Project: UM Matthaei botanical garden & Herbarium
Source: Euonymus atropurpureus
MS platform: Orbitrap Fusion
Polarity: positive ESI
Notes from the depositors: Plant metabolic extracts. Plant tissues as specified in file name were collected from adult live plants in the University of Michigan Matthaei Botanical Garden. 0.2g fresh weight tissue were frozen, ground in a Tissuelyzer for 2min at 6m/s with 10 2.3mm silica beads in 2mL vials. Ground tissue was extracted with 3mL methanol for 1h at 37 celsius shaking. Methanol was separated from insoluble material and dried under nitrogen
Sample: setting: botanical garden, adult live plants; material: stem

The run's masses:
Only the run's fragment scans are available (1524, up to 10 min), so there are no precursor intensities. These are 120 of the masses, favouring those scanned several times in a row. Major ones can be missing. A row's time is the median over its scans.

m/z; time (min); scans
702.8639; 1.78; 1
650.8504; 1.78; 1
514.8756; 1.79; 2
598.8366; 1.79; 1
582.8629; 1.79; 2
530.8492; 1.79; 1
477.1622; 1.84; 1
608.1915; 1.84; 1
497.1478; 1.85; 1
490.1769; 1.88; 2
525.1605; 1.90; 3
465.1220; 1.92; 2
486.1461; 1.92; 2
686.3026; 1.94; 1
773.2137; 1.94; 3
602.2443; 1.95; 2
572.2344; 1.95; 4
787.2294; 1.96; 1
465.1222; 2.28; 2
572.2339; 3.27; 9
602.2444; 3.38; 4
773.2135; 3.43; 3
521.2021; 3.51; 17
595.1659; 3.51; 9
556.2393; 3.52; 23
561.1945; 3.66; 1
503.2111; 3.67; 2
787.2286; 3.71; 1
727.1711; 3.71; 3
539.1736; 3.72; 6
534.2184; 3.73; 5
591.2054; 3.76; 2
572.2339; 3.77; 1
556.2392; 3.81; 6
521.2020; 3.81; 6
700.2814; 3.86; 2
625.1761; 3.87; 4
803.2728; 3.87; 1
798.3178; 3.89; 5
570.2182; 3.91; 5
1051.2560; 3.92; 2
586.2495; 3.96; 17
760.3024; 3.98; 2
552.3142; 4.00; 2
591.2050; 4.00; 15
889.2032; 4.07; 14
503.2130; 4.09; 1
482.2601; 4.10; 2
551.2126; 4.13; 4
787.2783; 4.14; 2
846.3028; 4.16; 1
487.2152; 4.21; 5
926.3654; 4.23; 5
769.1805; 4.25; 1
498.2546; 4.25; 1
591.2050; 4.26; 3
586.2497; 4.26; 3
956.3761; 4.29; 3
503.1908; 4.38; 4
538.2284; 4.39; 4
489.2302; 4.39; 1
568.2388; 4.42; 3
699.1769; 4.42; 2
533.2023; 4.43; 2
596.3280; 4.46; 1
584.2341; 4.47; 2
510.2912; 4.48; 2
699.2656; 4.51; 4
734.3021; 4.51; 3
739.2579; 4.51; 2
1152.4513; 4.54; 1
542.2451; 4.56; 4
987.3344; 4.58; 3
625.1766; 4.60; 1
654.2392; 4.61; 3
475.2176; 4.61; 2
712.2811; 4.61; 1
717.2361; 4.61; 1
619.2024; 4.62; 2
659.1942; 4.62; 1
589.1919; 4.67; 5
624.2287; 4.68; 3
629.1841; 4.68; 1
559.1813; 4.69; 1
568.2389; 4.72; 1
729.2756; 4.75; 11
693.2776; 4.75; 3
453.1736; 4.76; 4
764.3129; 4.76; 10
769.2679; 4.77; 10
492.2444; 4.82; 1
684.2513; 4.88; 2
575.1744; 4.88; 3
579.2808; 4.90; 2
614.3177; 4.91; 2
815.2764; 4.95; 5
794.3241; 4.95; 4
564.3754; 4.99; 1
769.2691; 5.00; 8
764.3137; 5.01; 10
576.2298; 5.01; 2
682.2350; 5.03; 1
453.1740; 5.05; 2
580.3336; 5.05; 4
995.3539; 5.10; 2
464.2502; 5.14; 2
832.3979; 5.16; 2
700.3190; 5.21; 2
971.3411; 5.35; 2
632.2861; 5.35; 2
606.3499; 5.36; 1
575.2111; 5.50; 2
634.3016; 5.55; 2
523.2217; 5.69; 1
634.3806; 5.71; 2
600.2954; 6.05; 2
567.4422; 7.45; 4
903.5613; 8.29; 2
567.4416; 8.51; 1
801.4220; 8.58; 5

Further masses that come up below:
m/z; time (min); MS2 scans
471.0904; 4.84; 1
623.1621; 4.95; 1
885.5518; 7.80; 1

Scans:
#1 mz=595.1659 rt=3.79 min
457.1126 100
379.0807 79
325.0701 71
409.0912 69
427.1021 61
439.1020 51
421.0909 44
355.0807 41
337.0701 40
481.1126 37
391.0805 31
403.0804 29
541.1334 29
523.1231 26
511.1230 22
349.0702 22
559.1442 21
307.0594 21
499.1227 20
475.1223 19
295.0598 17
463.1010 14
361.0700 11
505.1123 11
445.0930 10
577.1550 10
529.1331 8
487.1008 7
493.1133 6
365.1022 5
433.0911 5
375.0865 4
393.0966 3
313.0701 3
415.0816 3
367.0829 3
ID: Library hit: Vicenin 2; C27H30O15; [M+H]+; O=c1cc(-c2ccc(O)cc2)oc2c(C3OC(CO)C(O)C(O)C3O)c(O)c(C3OC(CO)C(O)C(O)C3O)c(O)c12. Belongs to Flavonoids.
Peak formulas, by exact mass:
- 295.0598: C17H11O5+
- 307.0594: C18H11O5+
- 313.0701: C17H13O6+
- 325.0701: C18H13O6+
- 337.0701: C19H13O6+
- 355.0807: C19H15O7+
- 365.1022: C21H17O6+
- 367.0829: C20H15O7+
- 427.1021: C22H19O9+ (loss of C5H12O6)
- 433.0911: C24H17O8+
- 445.0930: C25H17O8+
- 457.1126: C23H21O10+ (loss of C4H10O5)
- 463.1010: C25H19O9+
- 481.1126: C25H21O10+
- 493.1133: C26H21O10+
- 499.1227: C25H23O11+
- 505.1123: C27H21O10+
- 511.1230: C26H23O11+
- 523.1231: C27H23O11+
- 541.1334: C27H25O12+ (loss of 3 H2O)
- 559.1442: C27H27O13+ (loss of 2 H2O)

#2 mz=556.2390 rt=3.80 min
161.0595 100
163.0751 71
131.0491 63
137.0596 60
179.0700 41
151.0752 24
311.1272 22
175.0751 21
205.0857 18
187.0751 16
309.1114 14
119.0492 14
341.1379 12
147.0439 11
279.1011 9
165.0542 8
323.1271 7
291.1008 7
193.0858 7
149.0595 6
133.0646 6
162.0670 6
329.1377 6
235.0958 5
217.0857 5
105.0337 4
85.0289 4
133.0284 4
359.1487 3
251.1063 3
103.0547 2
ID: Tentatively COc1cc(C(OC2OC(CO)C(O)C(O)C2O)C(CO)Oc2ccc(C=CCO)cc2OC)ccc1O or a related isomer (C26H34O12, [M+NH4]+). Confidence 0.53.
Peak formulas, by exact mass:
- 105.0337: C7H5O+
- 119.0492: C8H7O+
- 131.0491: C9H7O+
- 133.0646: C9H9O+
- 137.0596: C8H9O2+
- 147.0439: C9H7O2+
- 149.0595: C9H9O2+
- 151.0752: C9H11O2+
- 161.0595: C10H9O2+
- 163.0751: C10H11O2+
- 165.0542: C9H9O3+
- 175.0751: C11H11O2+
- 179.0700: C10H11O3+
- 187.0751: C12H11O2+
- 193.0858: C11H13O3+
- 205.0857: C12H13O3+
- 217.0857: C13H13O3+
- 235.0958: C13H15O4+
- 279.1011: C18H15O3+
- 291.1008: C19H15O3+
- 329.1377: C19H21O5+

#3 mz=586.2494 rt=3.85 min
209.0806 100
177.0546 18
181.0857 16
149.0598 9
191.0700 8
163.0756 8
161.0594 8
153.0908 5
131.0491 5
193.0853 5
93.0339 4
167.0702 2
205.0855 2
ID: Tentatively Citrusin B, COc1cc(C(O)C(CO)Oc2c(OC)cc(C=CCO)cc2OC)ccc1OC1OC(CO)C(O)C(O)C1O or a related isomer (C27H36O13, [M+NH4]+). Confidence 0.52.
Peak formulas, by exact mass:
- 93.0339: C6H5O+
- 131.0491: C9H7O+
- 149.0598: C9H9O2+
- 153.0908: C9H13O2+
- 161.0594: C10H9O2+
- 163.0756: C10H11O2+
- 177.0546: C10H9O3+
- 181.0857: C10H13O3+
- 191.0700: C11H11O3+
- 193.0853: C11H13O3+
- 209.0806: C11H13O4+
Possible structures for C27H36O13 [M+NH4]+ (probability):
- Citrusin B, COc1cc(C(O)C(CO)Oc2c(OC)cc(C=CCO)cc2OC)ccc1OC1OC(CO)C(O)C(O)C1O 24%
- COc1cc(C=CCO)ccc1OC(CO)C(OC1OC(CO)C(O)C(O)C1O)c1cc(OC)c(O)c(OC)c1 16%
- Guaiacylglycerol beta-sinapyl ether 7-O-glucoside, COc1cc(C(OC2OC(CO)C(O)C(O)C2O)C(CO)Oc2c(OC)cc(C=CCO)cc2OC)ccc1O 11%
- COc1cc(C(O)C(COC2OC(CO)C(O)C(O)C2O)Oc2c(OC)cc(C=CCO)cc2OC)ccc1O 4%
- not listed 45%

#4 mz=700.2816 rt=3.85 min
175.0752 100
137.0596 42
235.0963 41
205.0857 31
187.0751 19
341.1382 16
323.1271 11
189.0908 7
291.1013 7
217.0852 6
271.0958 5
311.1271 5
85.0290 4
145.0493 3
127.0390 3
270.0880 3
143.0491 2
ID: [M+NH4]+, C32H42O16, COc1cc(C2OCC3C(c4ccc(OC5OC(CO)C(O)C(O)C5O)c(OC)c4)OCC23)ccc1OC1OC(CO)C(O)C(O)C1O, Pinoresinol diglucoside [level 2] Isomers are not excluded.
Peak formulas, by exact mass:
- 85.0290: C4H5O2+
- 137.0596: C8H9O2+
- 143.0491: C10H7O+
- 175.0752: C11H11O2+
- 187.0751: C12H11O2+
- 189.0908: C12H13O2+
- 205.0857: C12H13O3+
- 217.0852: C13H13O3+
- 235.0963: C13H15O4+
- 271.0958: C16H15O4+
- 291.1013: C19H15O3+
- 311.1271: C19H19O4+
- 323.1271: C20H19O4+
- 341.1382: C20H21O5+

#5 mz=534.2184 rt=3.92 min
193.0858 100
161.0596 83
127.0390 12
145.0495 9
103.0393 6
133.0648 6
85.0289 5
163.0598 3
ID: Tentatively COc1cc(C=CCOC(=O)CC(C)(O)CC(=O)O)cc(OC)c1OC1OC(CO)C(O)C(O)C1O or a related isomer (C23H32O13, [M+NH4]+). Confidence 0.52.
Peak formulas, by exact mass:
- 85.0289: C4H5O2+
- 103.0393: C4H7O3+
- 127.0390: C6H7O3+
- 133.0648: C9H9O+
- 145.0495: C6H9O4+
- 161.0596: C10H9O2+
- 193.0858: C11H13O3+
Possible structures for C23H32O13 [M+NH4]+ (probability):
- COc1cc(C=CCOC(=O)CC(C)(O)CC(=O)O)cc(OC)c1OC1OC(CO)C(O)C(O)C1O 15%
- COc1cc(C=CCO)cc(OC)c1OC1OC(COC(=O)CC(C)(O)CC(=O)O)C(O)C(O)C1O 6%
- not listed 79%

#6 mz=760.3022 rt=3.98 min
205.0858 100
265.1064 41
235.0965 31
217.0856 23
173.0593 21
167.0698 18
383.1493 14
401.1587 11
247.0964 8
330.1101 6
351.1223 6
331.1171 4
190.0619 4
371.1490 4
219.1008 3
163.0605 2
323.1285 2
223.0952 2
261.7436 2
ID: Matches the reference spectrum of Eleutheroside E. Formula C34H46O18, ion [M+NH4]+, structure COc1cc(C2OCC3C(c4cc(OC)c(OC5OC(CO)C(O)C(O)C5O)c(OC)c4)OCC23)cc(OC)c1OC1OC(CO)C(O)C(O)C1O. Isomers are not excluded. Class: Lignan glycosides.
Peak formulas, by exact mass:
- 167.0698: C9H11O3+
- 173.0593: C11H9O2+
- 205.0858: C12H13O3+
- 217.0856: C13H13O3+
- 219.1008: C13H15O3+
- 235.0965: C13H15O4+
- 247.0964: C14H15O4+
- 265.1064: C14H17O5+
- 323.1285: C20H19O4+
- 331.1171: C18H19O6+
- 351.1223: C21H19O5+
- 371.1490: C21H23O6+
- 383.1493: C22H23O6+
- 401.1587: C22H25O7+

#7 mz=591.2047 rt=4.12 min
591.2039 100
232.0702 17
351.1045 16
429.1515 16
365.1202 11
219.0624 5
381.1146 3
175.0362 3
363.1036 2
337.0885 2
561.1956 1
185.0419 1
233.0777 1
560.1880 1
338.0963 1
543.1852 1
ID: This mass peaks at the same time as that of scan 3, and together they fit one molecule, C27H36O13, as [M+NH4]+ there and [M+Na]+ here. Tentatively Citrusin B, COc1cc(C(O)C(CO)Oc2c(OC)cc(C=CCO)cc2OC)ccc1OC1OC(CO)C(O)C(O)C1O or a related isomer (C27H36O13, [M+Na]+). Confidence 0.61. Class: Lignan glycosides.
Peak formulas, by exact mass:
- 175.0362: C8H8NaO3+
- 185.0419: C6H10NaO5+
- 219.0624: C10H12NaO4+
- 232.0702: C11H13NaO4+•
- 233.0777: C11H14NaO4+
- 337.0885: C14H18NaO8+
- 351.1045: C15H20NaO8+
- 363.1036: C16H20NaO8+
- 365.1202: C16H22NaO8+
- 381.1146: C16H22NaO9+
- 429.1515: C21H26NaO8+ (loss of C6H10O5)
- 561.1956: C26H34NaO12+ (loss of CH2O)
- 591.2039: precursor

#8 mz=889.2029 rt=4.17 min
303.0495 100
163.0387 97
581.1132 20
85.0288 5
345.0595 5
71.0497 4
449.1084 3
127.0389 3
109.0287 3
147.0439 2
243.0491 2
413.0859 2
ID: Tentatively CC1OC(Oc2c(-c3ccc(O)c(O)c3)oc3cc(OC4OC(COC(=O)C(CC(=O)O)OC(=O)C=Cc5ccc(O)c(O)c5)C(O)C(O)C4O)cc(O)c3c2=O)C(O)C(O)C1O or a related isomer (C40H40O23, [M+H]+). Confidence 0.51.
Peak formulas, by exact mass:
- 85.0288: C4H5O2+
- 163.0387: C9H7O3+
- 303.0495: C15H11O7+
- 345.0595: C17H13O8+
- 581.1132: C25H25O16+

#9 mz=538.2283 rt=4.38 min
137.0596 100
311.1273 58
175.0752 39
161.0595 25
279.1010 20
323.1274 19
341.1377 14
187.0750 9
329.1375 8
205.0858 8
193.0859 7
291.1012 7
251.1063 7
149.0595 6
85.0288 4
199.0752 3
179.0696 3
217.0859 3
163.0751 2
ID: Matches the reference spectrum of Dehydrodiconiferyl alcohol 4-O-beta-D-glucopyranoside. Formula C26H32O11, ion [M+NH4]+, structure COc1cc(C2Oc3c(OC)cc(C=CCO)cc3C2CO)ccc1OC1OC(CO)C(O)C(O)C1O. Isomers are not excluded.
Peak formulas, by exact mass:
- 85.0288: C4H5O2+
- 137.0596: C8H9O2+
- 149.0595: C9H9O2+
- 161.0595: C10H9O2+
- 175.0752: C11H11O2+
- 187.0750: C12H11O2+
- 193.0859: C11H13O3+
- 199.0752: C13H11O2+
- 205.0858: C12H13O3+
- 217.0859: C13H13O3+
- 251.1063: C17H15O2+
- 279.1010: C18H15O3+
- 291.1012: C19H15O3+
- 311.1273: C19H19O4+
- 329.1375: C19H21O5+
- 341.1377: C20H21O5+ (loss of C6H15NO6)

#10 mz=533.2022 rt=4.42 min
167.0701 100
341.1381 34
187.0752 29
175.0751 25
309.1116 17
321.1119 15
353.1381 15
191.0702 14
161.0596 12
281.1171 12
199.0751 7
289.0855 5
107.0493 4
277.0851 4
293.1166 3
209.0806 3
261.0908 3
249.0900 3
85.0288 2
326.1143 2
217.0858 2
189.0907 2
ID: Tentatively COc1cc(C2Oc3c(OC)cc(C=CCO)cc3C2COC2OC(CO)C(O)C(O)C2O)cc(OC)c1O or a related isomer (C27H34O12, [M+H-H2O]+). Confidence 0.51. Class: 2-arylbenzofuran flavonoids.
Peak formulas, by exact mass:
- 161.0596: C10H9O2+
- 167.0701: C9H11O3+
- 175.0751: C11H11O2+
- 187.0752: C12H11O2+
- 191.0702: C11H11O3+
- 199.0751: C13H11O2+
- 281.1171: C18H17O3+
- 289.0855: C19H13O3+
- 309.1116: C19H17O4+
- 321.1119: C20H17O4+
- 341.1381: C20H21O5+ (loss of C7H12O6)
- 353.1381: C21H21O5+ (loss of C6H12O6)

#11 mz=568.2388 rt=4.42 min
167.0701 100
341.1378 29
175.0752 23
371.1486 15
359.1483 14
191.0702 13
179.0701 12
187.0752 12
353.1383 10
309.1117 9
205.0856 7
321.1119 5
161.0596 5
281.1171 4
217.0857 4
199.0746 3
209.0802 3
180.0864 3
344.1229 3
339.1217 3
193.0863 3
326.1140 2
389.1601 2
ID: Appears at about the same time as scan 10, and the two masses fit one molecule, C27H34O12, as [M+H-H2O]+ there and [M+NH4]+ here. Without that clue: Tentatively Scorzonoside, COc1cc(C2Oc3c(OC)cc(C=CCO)cc3C2CO)cc(OC)c1OC1OC(CO)C(O)C(O)C1O or a related isomer (C27H34O12, [M+NH4]+). Confidence 0.52.
Peak formulas, by exact mass:
- 161.0596: C10H9O2+
- 167.0701: C9H11O3+
- 175.0752: C11H11O2+
- 179.0701: C10H11O3+
- 187.0752: C12H11O2+
- 191.0702: C11H11O3+
- 205.0856: C12H13O3+
- 281.1171: C18H17O3+
- 309.1117: C19H17O4+
- 341.1378: C20H21O5+
- 359.1483: C20H23O6+
- 371.1486: C21H23O6+ (loss of C6H15NO6)
Possible structures for C27H34O12 [M+NH4]+ (probability):
- Scorzonoside, COc1cc(C2Oc3c(OC)cc(C=CCO)cc3C2CO)cc(OC)c1OC1OC(CO)C(O)C(O)C1O 13%
- COc1cc(C2Oc3c(OC)cc(C=CCO)cc3C2COC2OC(CO)C(O)C(O)C2O)cc(OC)c1O 4%
- not listed 83%

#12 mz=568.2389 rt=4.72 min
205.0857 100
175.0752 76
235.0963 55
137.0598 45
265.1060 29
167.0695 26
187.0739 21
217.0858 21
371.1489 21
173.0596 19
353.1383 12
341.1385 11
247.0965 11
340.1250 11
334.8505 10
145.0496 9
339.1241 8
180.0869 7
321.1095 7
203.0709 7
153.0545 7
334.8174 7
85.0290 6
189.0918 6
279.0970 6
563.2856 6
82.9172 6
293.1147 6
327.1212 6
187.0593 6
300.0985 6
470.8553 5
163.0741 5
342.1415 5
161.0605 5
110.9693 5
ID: Tentatively Isoeucommin A, COc1cc(C2OCC3C(c4cc(OC)c(O)c(OC)c4)OCC23)ccc1OC1OC(CO)C(O)C(O)C1O or a related isomer (C27H34O12, [M+NH4]+). Confidence 0.52. Class: Lignan glycosides.
Peak formulas, by exact mass:
- 85.0290: C4H5O2+
- 137.0598: C8H9O2+
- 145.0496: C6H9O4+
- 153.0545: C8H9O3+
- 161.0605: C10H9O2+
- 167.0695: C9H11O3+
- 173.0596: C11H9O2+
- 175.0752: C11H11O2+
- 180.0869: C6H14NO5+
- 187.0593: C8H11O5+
- 189.0918: C12H13O2+
- 203.0709: C12H11O3+
- 205.0857: C12H13O3+
- 217.0858: C13H13O3+
- 235.0963: C13H15O4+
- 247.0965: C14H15O4+
- 265.1060: C14H17O5+
- 327.1212: C19H19O5+
- 340.1250: C12H22NO10+
- 341.1385: C20H21O5+
- 371.1489: C21H23O6+ (loss of C6H15NO6)
Possible structures for C27H34O12 [M+NH4]+ (probability):
- Isoeucommin A, COc1cc(C2OCC3C(c4cc(OC)c(O)c(OC)c4)OCC23)ccc1OC1OC(CO)C(O)C(O)C1O 26%
- Eucommin A, COc1cc(C2OCC3C(c4cc(OC)c(OC5OC(CO)C(O)C(O)C5O)c(OC)c4)OCC23)ccc1O 11%
- not listed 63%

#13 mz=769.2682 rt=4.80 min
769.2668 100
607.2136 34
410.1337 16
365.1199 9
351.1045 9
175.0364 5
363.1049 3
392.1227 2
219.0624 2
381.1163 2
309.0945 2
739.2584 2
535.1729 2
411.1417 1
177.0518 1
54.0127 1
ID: Likely formula C37H46O16 ([M+Na]+, ion C37H46NaO16+). Confidence 0.98.
Peak formulas, by exact mass:
- 175.0364: C8H8NaO3+
- 219.0624: C10H12NaO4+
- 309.0945: C13H18NaO7+
- 351.1045: C15H20NaO8+
- 363.1049: C16H20NaO8+
- 365.1199: C16H22NaO8+
- 410.1337: C21H23NaO7+•
- 607.2136: C31H36NaO11+ (loss of C6H10O5)
- 739.2584: C36H44NaO15+ (loss of CH2O)
- 769.2668: precursor
Possible structures for C37H46O16 [M+Na]+ (probability):
- COc1cc(C2OCC3C(c4cc(OC)c(OC(CO)C(O)c5ccc(OC6OC(CO)C(O)C(O)C6O)c(OC)c5)c(OC)c4)OCC23)ccc1O (in silico) 14%
- COc1cc(C2OC(c3cc(OC)c(OC(CO)C(O)c4ccc(OC5OC(CO)C(O)C(O)C5O)c(OC)c4)c(OC)c3)C3COCC23)ccc1O 4%
- not listed 82%

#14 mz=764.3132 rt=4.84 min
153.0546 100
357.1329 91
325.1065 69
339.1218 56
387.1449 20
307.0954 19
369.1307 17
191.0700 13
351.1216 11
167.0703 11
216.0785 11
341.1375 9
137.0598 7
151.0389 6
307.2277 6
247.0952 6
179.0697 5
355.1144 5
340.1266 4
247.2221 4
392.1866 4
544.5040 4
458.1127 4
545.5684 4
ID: Elutes with scan 13, and together they fit one molecule, C37H46O16, as [M+Na]+ there and [M+NH4]+ here. The ion is then C37H50NO16+.
Peak formulas, by exact mass:
- 137.0598: C8H9O2+
- 151.0389: C8H7O3+
- 153.0546: C8H9O3+
- 167.0703: C9H11O3+
- 179.0697: C10H11O3+
- 191.0700: C11H11O3+
- 216.0785: C13H12O3+•
- 247.0952: C14H15O4+
- 307.0954: C19H15O4+
- 307.2277: C19H31O3+
- 325.1065: C19H17O5+
- 339.1218: C20H19O5+
- 341.1375: C20H21O5+
- 351.1216: C21H19O5+
- 357.1329: C20H21O6+
- 387.1449: C21H23O7+
Possible structures for C37H46O16 [M+NH4]+ (probability):
- COc1cc(C(O)C(CO)Oc2c(OC)cc(C3Oc4c(OC)cc(C=CCO)cc4C3COC3OC(CO)C(O)C(O)C3O)cc2OC)ccc1O 12%
- COc1cc(C(O)C(CO)Oc2c(OC)cc(C3Oc4c(OC)cc(C=CCO)cc4C3CO)cc2OC)ccc1OC1OC(CO)C(O)C(O)C1O (in silico) 3%
- not listed 85%

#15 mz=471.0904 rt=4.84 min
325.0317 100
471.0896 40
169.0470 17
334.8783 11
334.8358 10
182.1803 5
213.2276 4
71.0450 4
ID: Tentatively quercitrin, CC1OC(Oc2c(-c3ccc(O)c(O)c3)oc3cc(O)cc(O)c3c2=O)C(O)C(O)C1O or a related isomer (C21H20O11, [M+Na]+). Confidence 0.63. Class: Flavonoids.
Peak formulas, by exact mass:
- 169.0470: C6H10NaO4+
- 325.0317: C15H10NaO7+ (loss of C6H10O4)
- 471.0896: precursor

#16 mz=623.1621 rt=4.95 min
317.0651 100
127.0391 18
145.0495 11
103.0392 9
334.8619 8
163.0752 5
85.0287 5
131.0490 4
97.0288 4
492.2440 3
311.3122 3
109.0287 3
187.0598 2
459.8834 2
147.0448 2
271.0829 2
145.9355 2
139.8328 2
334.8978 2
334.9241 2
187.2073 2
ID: Tentatively COc1cc(-c2oc3cc(O)cc(O)c3c(=O)c2OC2OC(COC(=O)CC(C)(O)CC(=O)O)C(O)C(O)C2O)ccc1O or a related isomer (C28H30O16, [M+H]+). Confidence 0.52.
Peak formulas, by exact mass:
- 85.0287: C4H5O2+
- 103.0392: C4H7O3+
- 127.0391: C6H7O3+
- 131.0490: C9H7O+
- 145.0495: C6H9O4+
- 163.0752: C10H11O2+
- 317.0651: C16H13O7+
Possible structures for C28H30O16 [M+H]+ (probability):
- COc1cc(-c2oc3cc(O)cc(O)c3c(=O)c2OC2OC(COC(=O)CC(C)(O)CC(=O)O)C(O)C(O)C2O)ccc1O 19%
- not listed 81%

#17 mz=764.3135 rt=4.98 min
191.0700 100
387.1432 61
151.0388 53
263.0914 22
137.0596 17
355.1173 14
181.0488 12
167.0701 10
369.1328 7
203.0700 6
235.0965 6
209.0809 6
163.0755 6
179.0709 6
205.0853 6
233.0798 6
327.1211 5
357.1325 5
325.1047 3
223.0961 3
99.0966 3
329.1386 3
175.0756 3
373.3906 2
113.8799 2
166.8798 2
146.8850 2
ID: Tentatively COc1cc(C2OC(c3cc(OC)c(OC(CO)C(O)c4ccc(OC5OC(CO)C(O)C(O)C5O)c(OC)c4)c(OC)c3)C3COCC23)ccc1O or a related isomer (C37H46O16, [M+NH4]+). Confidence 0.52. Class: Lignan glycosides.
Peak formulas, by exact mass:
- 137.0596: C8H9O2+
- 151.0388: C8H7O3+
- 163.0755: C10H11O2+
- 167.0701: C9H11O3+
- 179.0709: C10H11O3+
- 181.0488: C9H9O4+
- 191.0700: C11H11O3+
- 203.0700: C12H11O3+
- 205.0853: C12H13O3+
- 209.0809: C11H13O4+
- 233.0798: C13H13O4+
- 235.0965: C13H15O4+
- 263.0914: C14H15O5+
- 327.1211: C19H19O5+
- 355.1173: C20H19O6+
- 357.1325: C20H21O6+
- 369.1328: C21H21O6+
- 387.1432: C21H23O7+

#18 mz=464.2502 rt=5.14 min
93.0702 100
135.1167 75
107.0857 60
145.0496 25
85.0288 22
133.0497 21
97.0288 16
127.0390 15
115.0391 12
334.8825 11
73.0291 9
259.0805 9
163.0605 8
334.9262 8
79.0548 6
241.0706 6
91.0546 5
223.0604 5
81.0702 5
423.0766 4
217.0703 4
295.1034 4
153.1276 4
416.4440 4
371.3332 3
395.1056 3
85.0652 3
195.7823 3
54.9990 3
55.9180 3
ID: CC1(C)C2CC=C(COC3OC(COC4OCC(O)(CO)C4O)C(O)C(O)C3O)C1C2 or a close isomer (C21H34O10, [M+NH4]+). Confidence 0.95. Class: Prenol lipids.
Peak formulas, by exact mass:
- 73.0291: C3H5O2+
- 79.0548: C6H7+
- 81.0702: C6H9+
- 85.0288: C4H5O2+
- 91.0546: C7H7+
- 93.0702: C7H9+
- 97.0288: C5H5O2+
- 107.0857: C8H11+
- 115.0391: C5H7O3+
- 127.0390: C6H7O3+
- 133.0497: C5H9O4+
- 135.1167: C10H15+
- 145.0496: C6H9O4+
- 163.0605: C6H11O5+
- 217.0703: C9H13O6+
- 223.0604: C11H11O5+
- 241.0706: C11H13O6+
- 259.0805: C11H15O7+
- 295.1034: C11H19O9+ (loss of C10H19NO)
Possible structures for C21H34O10 [M+NH4]+ (probability):
- CC1(C)C2CC=C(COC3OC(COC4OC(CO)C(O)C4O)C(O)C(O)C3O)C1C2 9%
- CC1(C)C2CC=C(COC3OC(COC4OCC(O)(CO)C4O)C(O)C(O)C3O)C1C2 9%
- CC1(C)C2C=C(COC3OC(COC4OCC(O)(CO)C4O)C(O)C(O)C3O)CC1C2 8%
- CC1(C)C2CC=C(COC3OC(COC4OCC(O)C(O)C4O)C(O)C(O)C3O)C1C2 5%
- not listed 69%

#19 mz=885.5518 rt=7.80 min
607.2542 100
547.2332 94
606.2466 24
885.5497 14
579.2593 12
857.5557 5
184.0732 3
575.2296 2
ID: Tentatively Pheophytin-b, C=Cc1c(C)c2cc3nc(c4c5[nH]c(cc6nc(cc1[nH]2)C(C=O)=C6CC)c(C)c5C(=O)C4C(=O)OC)C(CCC(=O)OCC=C(C)CCCC(C)CCCC(C)CCCC(C)C)C3C or a related isomer (C55H72N4O6, [M+H]+). Confidence 0.67.
Peak formulas, by exact mass:
- 547.2332: C33H31N4O4+
- 579.2593: C34H35N4O5+
- 606.2466: C35H34N4O6+•
- 607.2542: C35H35N4O6+
- 857.5557: C54H73N4O5+ (loss of CO)
- 885.5497: precursor

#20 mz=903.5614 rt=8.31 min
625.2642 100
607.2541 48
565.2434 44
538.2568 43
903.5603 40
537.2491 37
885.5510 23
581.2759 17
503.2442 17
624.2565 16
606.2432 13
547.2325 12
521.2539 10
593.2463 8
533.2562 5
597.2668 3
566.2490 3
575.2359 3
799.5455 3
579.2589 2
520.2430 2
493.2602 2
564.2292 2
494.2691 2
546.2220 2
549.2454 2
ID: Tentatively C=Cc1c(C)c2cc3nc(c4c5nc(cc6[nH]c(cc1[nH]2)c(C)c6CC)C(C)=C5C(=O)OC4(O)C(=O)OC)C(CCC(=O)OCC=C(C)CCCC(C)CCCC(C)CCCC(C)C)C3C or a related isomer (C55H74N4O7, [M+H]+). Confidence 0.62. Class: Tetrapyrroles and derivatives.
Peak formulas, by exact mass:
- 533.2562: C33H33N4O3+
- 537.2491: C32H33N4O4+
- 547.2325: C33H31N4O4+
- 565.2434: C33H33N4O5+
- 581.2759: C34H37N4O5+
- 607.2541: C35H35N4O6+
- 624.2565: C35H36N4O7+•
- 625.2642: C35H37N4O7+
- 885.5510: C55H73N4O6+ (loss of H2O)
- 903.5603: precursor

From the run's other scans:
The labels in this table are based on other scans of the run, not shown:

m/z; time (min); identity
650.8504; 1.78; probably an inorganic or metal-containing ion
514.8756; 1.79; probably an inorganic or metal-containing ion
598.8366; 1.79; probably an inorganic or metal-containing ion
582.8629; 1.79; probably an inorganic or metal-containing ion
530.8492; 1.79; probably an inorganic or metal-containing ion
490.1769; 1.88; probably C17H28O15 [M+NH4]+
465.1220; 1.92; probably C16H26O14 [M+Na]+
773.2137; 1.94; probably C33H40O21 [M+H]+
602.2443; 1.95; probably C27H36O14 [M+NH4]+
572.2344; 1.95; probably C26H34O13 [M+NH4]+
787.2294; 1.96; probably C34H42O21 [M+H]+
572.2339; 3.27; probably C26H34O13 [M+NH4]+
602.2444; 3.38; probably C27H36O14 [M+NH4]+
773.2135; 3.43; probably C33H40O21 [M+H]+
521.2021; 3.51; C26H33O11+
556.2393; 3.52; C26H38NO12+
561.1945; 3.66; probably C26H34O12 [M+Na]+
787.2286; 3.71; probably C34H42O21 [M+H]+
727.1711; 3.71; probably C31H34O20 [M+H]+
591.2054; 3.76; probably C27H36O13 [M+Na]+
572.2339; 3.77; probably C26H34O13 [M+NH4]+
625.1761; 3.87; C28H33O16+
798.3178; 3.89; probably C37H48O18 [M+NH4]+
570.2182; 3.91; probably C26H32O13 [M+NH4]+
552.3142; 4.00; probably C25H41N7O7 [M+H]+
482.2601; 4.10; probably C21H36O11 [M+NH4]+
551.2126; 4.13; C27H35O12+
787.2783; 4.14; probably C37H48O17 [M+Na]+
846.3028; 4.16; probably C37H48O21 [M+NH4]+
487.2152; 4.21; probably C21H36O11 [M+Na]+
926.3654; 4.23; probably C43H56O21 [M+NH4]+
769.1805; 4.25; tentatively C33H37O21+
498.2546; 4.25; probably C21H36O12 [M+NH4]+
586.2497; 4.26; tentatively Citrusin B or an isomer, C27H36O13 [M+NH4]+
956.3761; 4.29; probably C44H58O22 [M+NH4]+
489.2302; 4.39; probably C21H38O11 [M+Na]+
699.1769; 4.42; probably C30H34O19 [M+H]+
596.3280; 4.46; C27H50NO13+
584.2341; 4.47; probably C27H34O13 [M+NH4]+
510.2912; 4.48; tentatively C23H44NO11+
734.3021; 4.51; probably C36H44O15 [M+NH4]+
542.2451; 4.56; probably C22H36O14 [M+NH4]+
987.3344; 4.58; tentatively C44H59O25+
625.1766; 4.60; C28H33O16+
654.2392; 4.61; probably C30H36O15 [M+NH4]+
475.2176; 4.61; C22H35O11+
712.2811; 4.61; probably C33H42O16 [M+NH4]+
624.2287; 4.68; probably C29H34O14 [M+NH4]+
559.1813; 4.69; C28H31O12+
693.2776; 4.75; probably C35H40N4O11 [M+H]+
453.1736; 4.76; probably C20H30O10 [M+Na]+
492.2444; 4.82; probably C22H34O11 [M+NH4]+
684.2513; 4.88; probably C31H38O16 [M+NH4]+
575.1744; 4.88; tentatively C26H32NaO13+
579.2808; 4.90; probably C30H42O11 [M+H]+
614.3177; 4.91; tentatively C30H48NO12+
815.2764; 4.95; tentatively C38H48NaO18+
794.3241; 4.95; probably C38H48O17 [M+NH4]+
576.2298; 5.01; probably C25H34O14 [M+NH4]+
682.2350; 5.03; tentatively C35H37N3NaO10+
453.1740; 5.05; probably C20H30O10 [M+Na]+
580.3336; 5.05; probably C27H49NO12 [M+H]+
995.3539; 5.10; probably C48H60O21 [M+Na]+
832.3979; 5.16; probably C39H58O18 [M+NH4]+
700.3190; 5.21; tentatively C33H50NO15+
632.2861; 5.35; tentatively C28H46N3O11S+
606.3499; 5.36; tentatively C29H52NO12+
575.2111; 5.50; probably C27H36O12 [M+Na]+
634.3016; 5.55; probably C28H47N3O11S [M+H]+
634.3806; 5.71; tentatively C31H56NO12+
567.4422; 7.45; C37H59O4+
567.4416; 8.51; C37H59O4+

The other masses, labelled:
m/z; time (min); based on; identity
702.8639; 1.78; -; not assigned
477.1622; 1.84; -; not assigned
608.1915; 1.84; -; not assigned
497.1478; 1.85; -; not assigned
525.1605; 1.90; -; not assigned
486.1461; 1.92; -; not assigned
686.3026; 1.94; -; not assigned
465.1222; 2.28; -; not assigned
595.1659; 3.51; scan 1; putatively Vicenin 2, C27H30O15 [M+H]+
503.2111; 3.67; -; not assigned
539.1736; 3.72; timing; probably [M+Na]+ of the molecule that gives 534.2184 (C23H32O13)
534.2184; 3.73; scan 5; tentatively COc1cc(C=CCOC(=O)CC(C)(O)CC(=O)O)cc(OC)c1OC1OC(CO)C(O)C(O)C1O or an isomer, C23H32O13 [M+NH4]+
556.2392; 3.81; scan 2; tentatively COc1cc(C(OC2OC(CO)C(O)C(O)C2O)C(CO)Oc2ccc(C=CCO)cc2OC)ccc1O or an isomer, C26H34O12 [M+NH4]+
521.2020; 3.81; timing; probably [M+H-H2O]+ of the molecule that gives 556.2392 (C26H34O12)
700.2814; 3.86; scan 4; putatively Pinoresinol diglucoside or an isomer, C32H42O16 [M+NH4]+
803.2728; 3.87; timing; probably [M+Na]+ of the molecule that gives 798.3178 (C37H48O18)
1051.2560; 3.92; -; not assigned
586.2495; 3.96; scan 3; tentatively Citrusin B or an isomer, C27H36O13 [M+NH4]+
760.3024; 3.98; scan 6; putatively Eleutheroside E or an isomer, C34H46O18 [M+NH4]+
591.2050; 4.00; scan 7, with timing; probably [M+Na]+ of the molecule that gives 586.2495 (tentatively Citrusin B or an isomer)
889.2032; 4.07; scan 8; tentatively CC1OC(Oc2c(-c3ccc(O)c(O)c3)oc3cc(OC4OC(COC(=O)C(CC(=O)O)OC(=O)C=Cc5ccc(O)c(O)c5)C(O)C(O)C4O)cc(O)c3c2=O)C(O)C(O)C1O or an isomer, C40H40O23 [M+H]+
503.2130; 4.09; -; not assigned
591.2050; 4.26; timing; probably [M+Na]+ of the molecule that gives 586.2497 (tentatively Citrusin B or an isomer)
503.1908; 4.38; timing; probably [M+H-H2O]+ of the molecule that gives 538.2284 (C26H32O11)
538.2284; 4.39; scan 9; putatively Dehydrodiconiferyl alcohol 4-O-beta-D-glucopyranoside or an isomer, C26H32O11 [M+NH4]+
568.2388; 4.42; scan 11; tentatively Scorzonoside or an isomer, C27H34O12 [M+NH4]+
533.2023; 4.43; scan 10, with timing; tentatively COc1cc(C2Oc3c(OC)cc(C=CCO)cc3C2COC2OC(CO)C(O)C(O)C2O)cc(OC)c1O or an isomer, C27H34O12 [M+H-H2O]+, though it may just be [M+H-H2O]+ of the molecule that gives 568.2388 (tentatively Scorzonoside or an isomer)
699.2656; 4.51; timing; probably [M+H-H2O]+ of the molecule that gives 734.3021 (C36H44O15)
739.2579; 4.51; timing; probably [M+Na]+ of the molecule that gives 734.3021 (C36H44O15)
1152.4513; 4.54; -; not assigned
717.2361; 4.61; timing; probably [M+Na]+ of the molecule that gives 712.2811 (C33H42O16)
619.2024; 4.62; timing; probably [M+H-H2O]+ of the molecule that gives 654.2392 (C30H36O15)
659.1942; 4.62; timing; probably [M+Na]+ of the molecule that gives 654.2392 (C30H36O15)
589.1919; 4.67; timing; probably [M+H-H2O]+ of the molecule that gives 624.2287 (C29H34O14)
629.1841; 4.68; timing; probably [M+Na]+ of the molecule that gives 624.2287 (C29H34O14)
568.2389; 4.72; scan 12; tentatively Isoeucommin A or an isomer, C27H34O12 [M+NH4]+
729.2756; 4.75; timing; probably [M+H-H2O]+ of the molecule that gives 764.3129 (C37H46O16)
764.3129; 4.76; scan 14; probably C37H46O16 [M+NH4]+
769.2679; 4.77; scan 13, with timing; probably [M+Na]+ of the molecule that gives 764.3129 (C37H46O16)
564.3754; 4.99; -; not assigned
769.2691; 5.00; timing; probably [M+Na]+ of the molecule that gives 764.3137 (C37H46O16)
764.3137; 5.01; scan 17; tentatively COc1cc(C2OC(c3cc(OC)c(OC(CO)C(O)c4ccc(OC5OC(CO)C(O)C(O)C5O)c(OC)c4)c(OC)c3)C3COCC23)ccc1O or an isomer, C37H46O16 [M+NH4]+
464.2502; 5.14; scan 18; CC1(C)C2CC=C(COC3OC(COC4OCC(O)(CO)C4O)C(O)C(O)C3O)C1C2 or an isomer, C21H34O10 [M+NH4]+
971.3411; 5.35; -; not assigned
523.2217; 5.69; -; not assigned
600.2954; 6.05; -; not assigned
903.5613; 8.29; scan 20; tentatively C=Cc1c(C)c2cc3nc(c4c5nc(cc6[nH]c(cc1[nH]2)c(C)c6CC)C(C)=C5C(=O)OC4(O)C(=O)OC)C(CCC(=O)OCC=C(C)CCCC(C)CCCC(C)CCCC(C)C)C3C or an isomer, C55H74N4O7 [M+H]+
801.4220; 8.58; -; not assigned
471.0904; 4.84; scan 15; tentatively quercitrin or an isomer, C21H20O11 [M+Na]+
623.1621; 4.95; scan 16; tentatively COc1cc(-c2oc3cc(O)cc(O)c3c(=O)c2OC2OC(COC(=O)CC(C)(O)CC(=O)O)C(O)C(O)C2O)ccc1O or an isomer, C28H30O16 [M+H]+
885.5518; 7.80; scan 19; tentatively Pheophytin-b or an isomer, C55H72N4O6 [M+H]+

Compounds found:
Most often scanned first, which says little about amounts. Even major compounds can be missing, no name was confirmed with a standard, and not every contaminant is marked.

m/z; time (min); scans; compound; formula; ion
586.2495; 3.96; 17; tentatively Citrusin B or an isomer; C27H36O13; [M+NH4]+
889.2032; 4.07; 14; tentatively CC1OC(Oc2c(-c3ccc(O)c(O)c3)oc3cc(OC4OC(COC(=O)C(CC(=O)O)OC(=O)C=Cc5ccc(O)c(O)c5)C(O)C(O)C4O)cc(O)c3c2=O)C(O)C(O)C1O or an isomer; C40H40O23; [M+H]+
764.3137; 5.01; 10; tentatively COc1cc(C2OC(c3cc(OC)c(OC(CO)C(O)c4ccc(OC5OC(CO)C(O)C(O)C5O)c(OC)c4)c(OC)c3)C3COCC23)ccc1O or an isomer; C37H46O16; [M+NH4]+
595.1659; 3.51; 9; putatively Vicenin 2; C27H30O15; [M+H]+
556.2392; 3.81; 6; tentatively COc1cc(C(OC2OC(CO)C(O)C(O)C2O)C(CO)Oc2ccc(C=CCO)cc2OC)ccc1O or an isomer; C26H34O12; [M+NH4]+
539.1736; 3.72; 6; tentatively COc1cc(C=CCOC(=O)CC(C)(O)CC(=O)O)cc(OC)c1OC1OC(CO)C(O)C(O)C1O or an isomer; C23H32O13; probably [M+Na]+
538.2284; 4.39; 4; putatively Dehydrodiconiferyl alcohol 4-O-beta-D-glucopyranoside or an isomer; C26H32O11; [M+NH4]+
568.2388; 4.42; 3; tentatively Scorzonoside or an isomer; C27H34O12; [M+NH4]+
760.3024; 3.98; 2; putatively Eleutheroside E or an isomer; C34H46O18; [M+NH4]+
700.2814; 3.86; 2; putatively Pinoresinol diglucoside or an isomer; C32H42O16; [M+NH4]+
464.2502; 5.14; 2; CC1(C)C2CC=C(COC3OC(COC4OCC(O)(CO)C4O)C(O)C(O)C3O)C1C2 or an isomer; C21H34O10; [M+NH4]+
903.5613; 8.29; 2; tentatively C=Cc1c(C)c2cc3nc(c4c5nc(cc6[nH]c(cc1[nH]2)c(C)c6CC)C(C)=C5C(=O)OC4(O)C(=O)OC)C(CCC(=O)OCC=C(C)CCCC(C)CCCC(C)CCCC(C)C)C3C or an isomer; C55H74N4O7; [M+H]+
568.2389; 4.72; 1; tentatively Isoeucommin A or an isomer; C27H34O12; [M+NH4]+
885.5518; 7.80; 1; tentatively Pheophytin-b or an isomer; C55H72N4O6; [M+H]+
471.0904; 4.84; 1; tentatively quercitrin or an isomer; C21H20O11; [M+Na]+
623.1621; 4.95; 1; tentatively COc1cc(-c2oc3cc(O)cc(O)c3c(=O)c2OC2OC(COC(=O)CC(C)(O)CC(=O)O)C(O)C(O)C2O)ccc1O or an isomer; C28H30O16; [M+H]+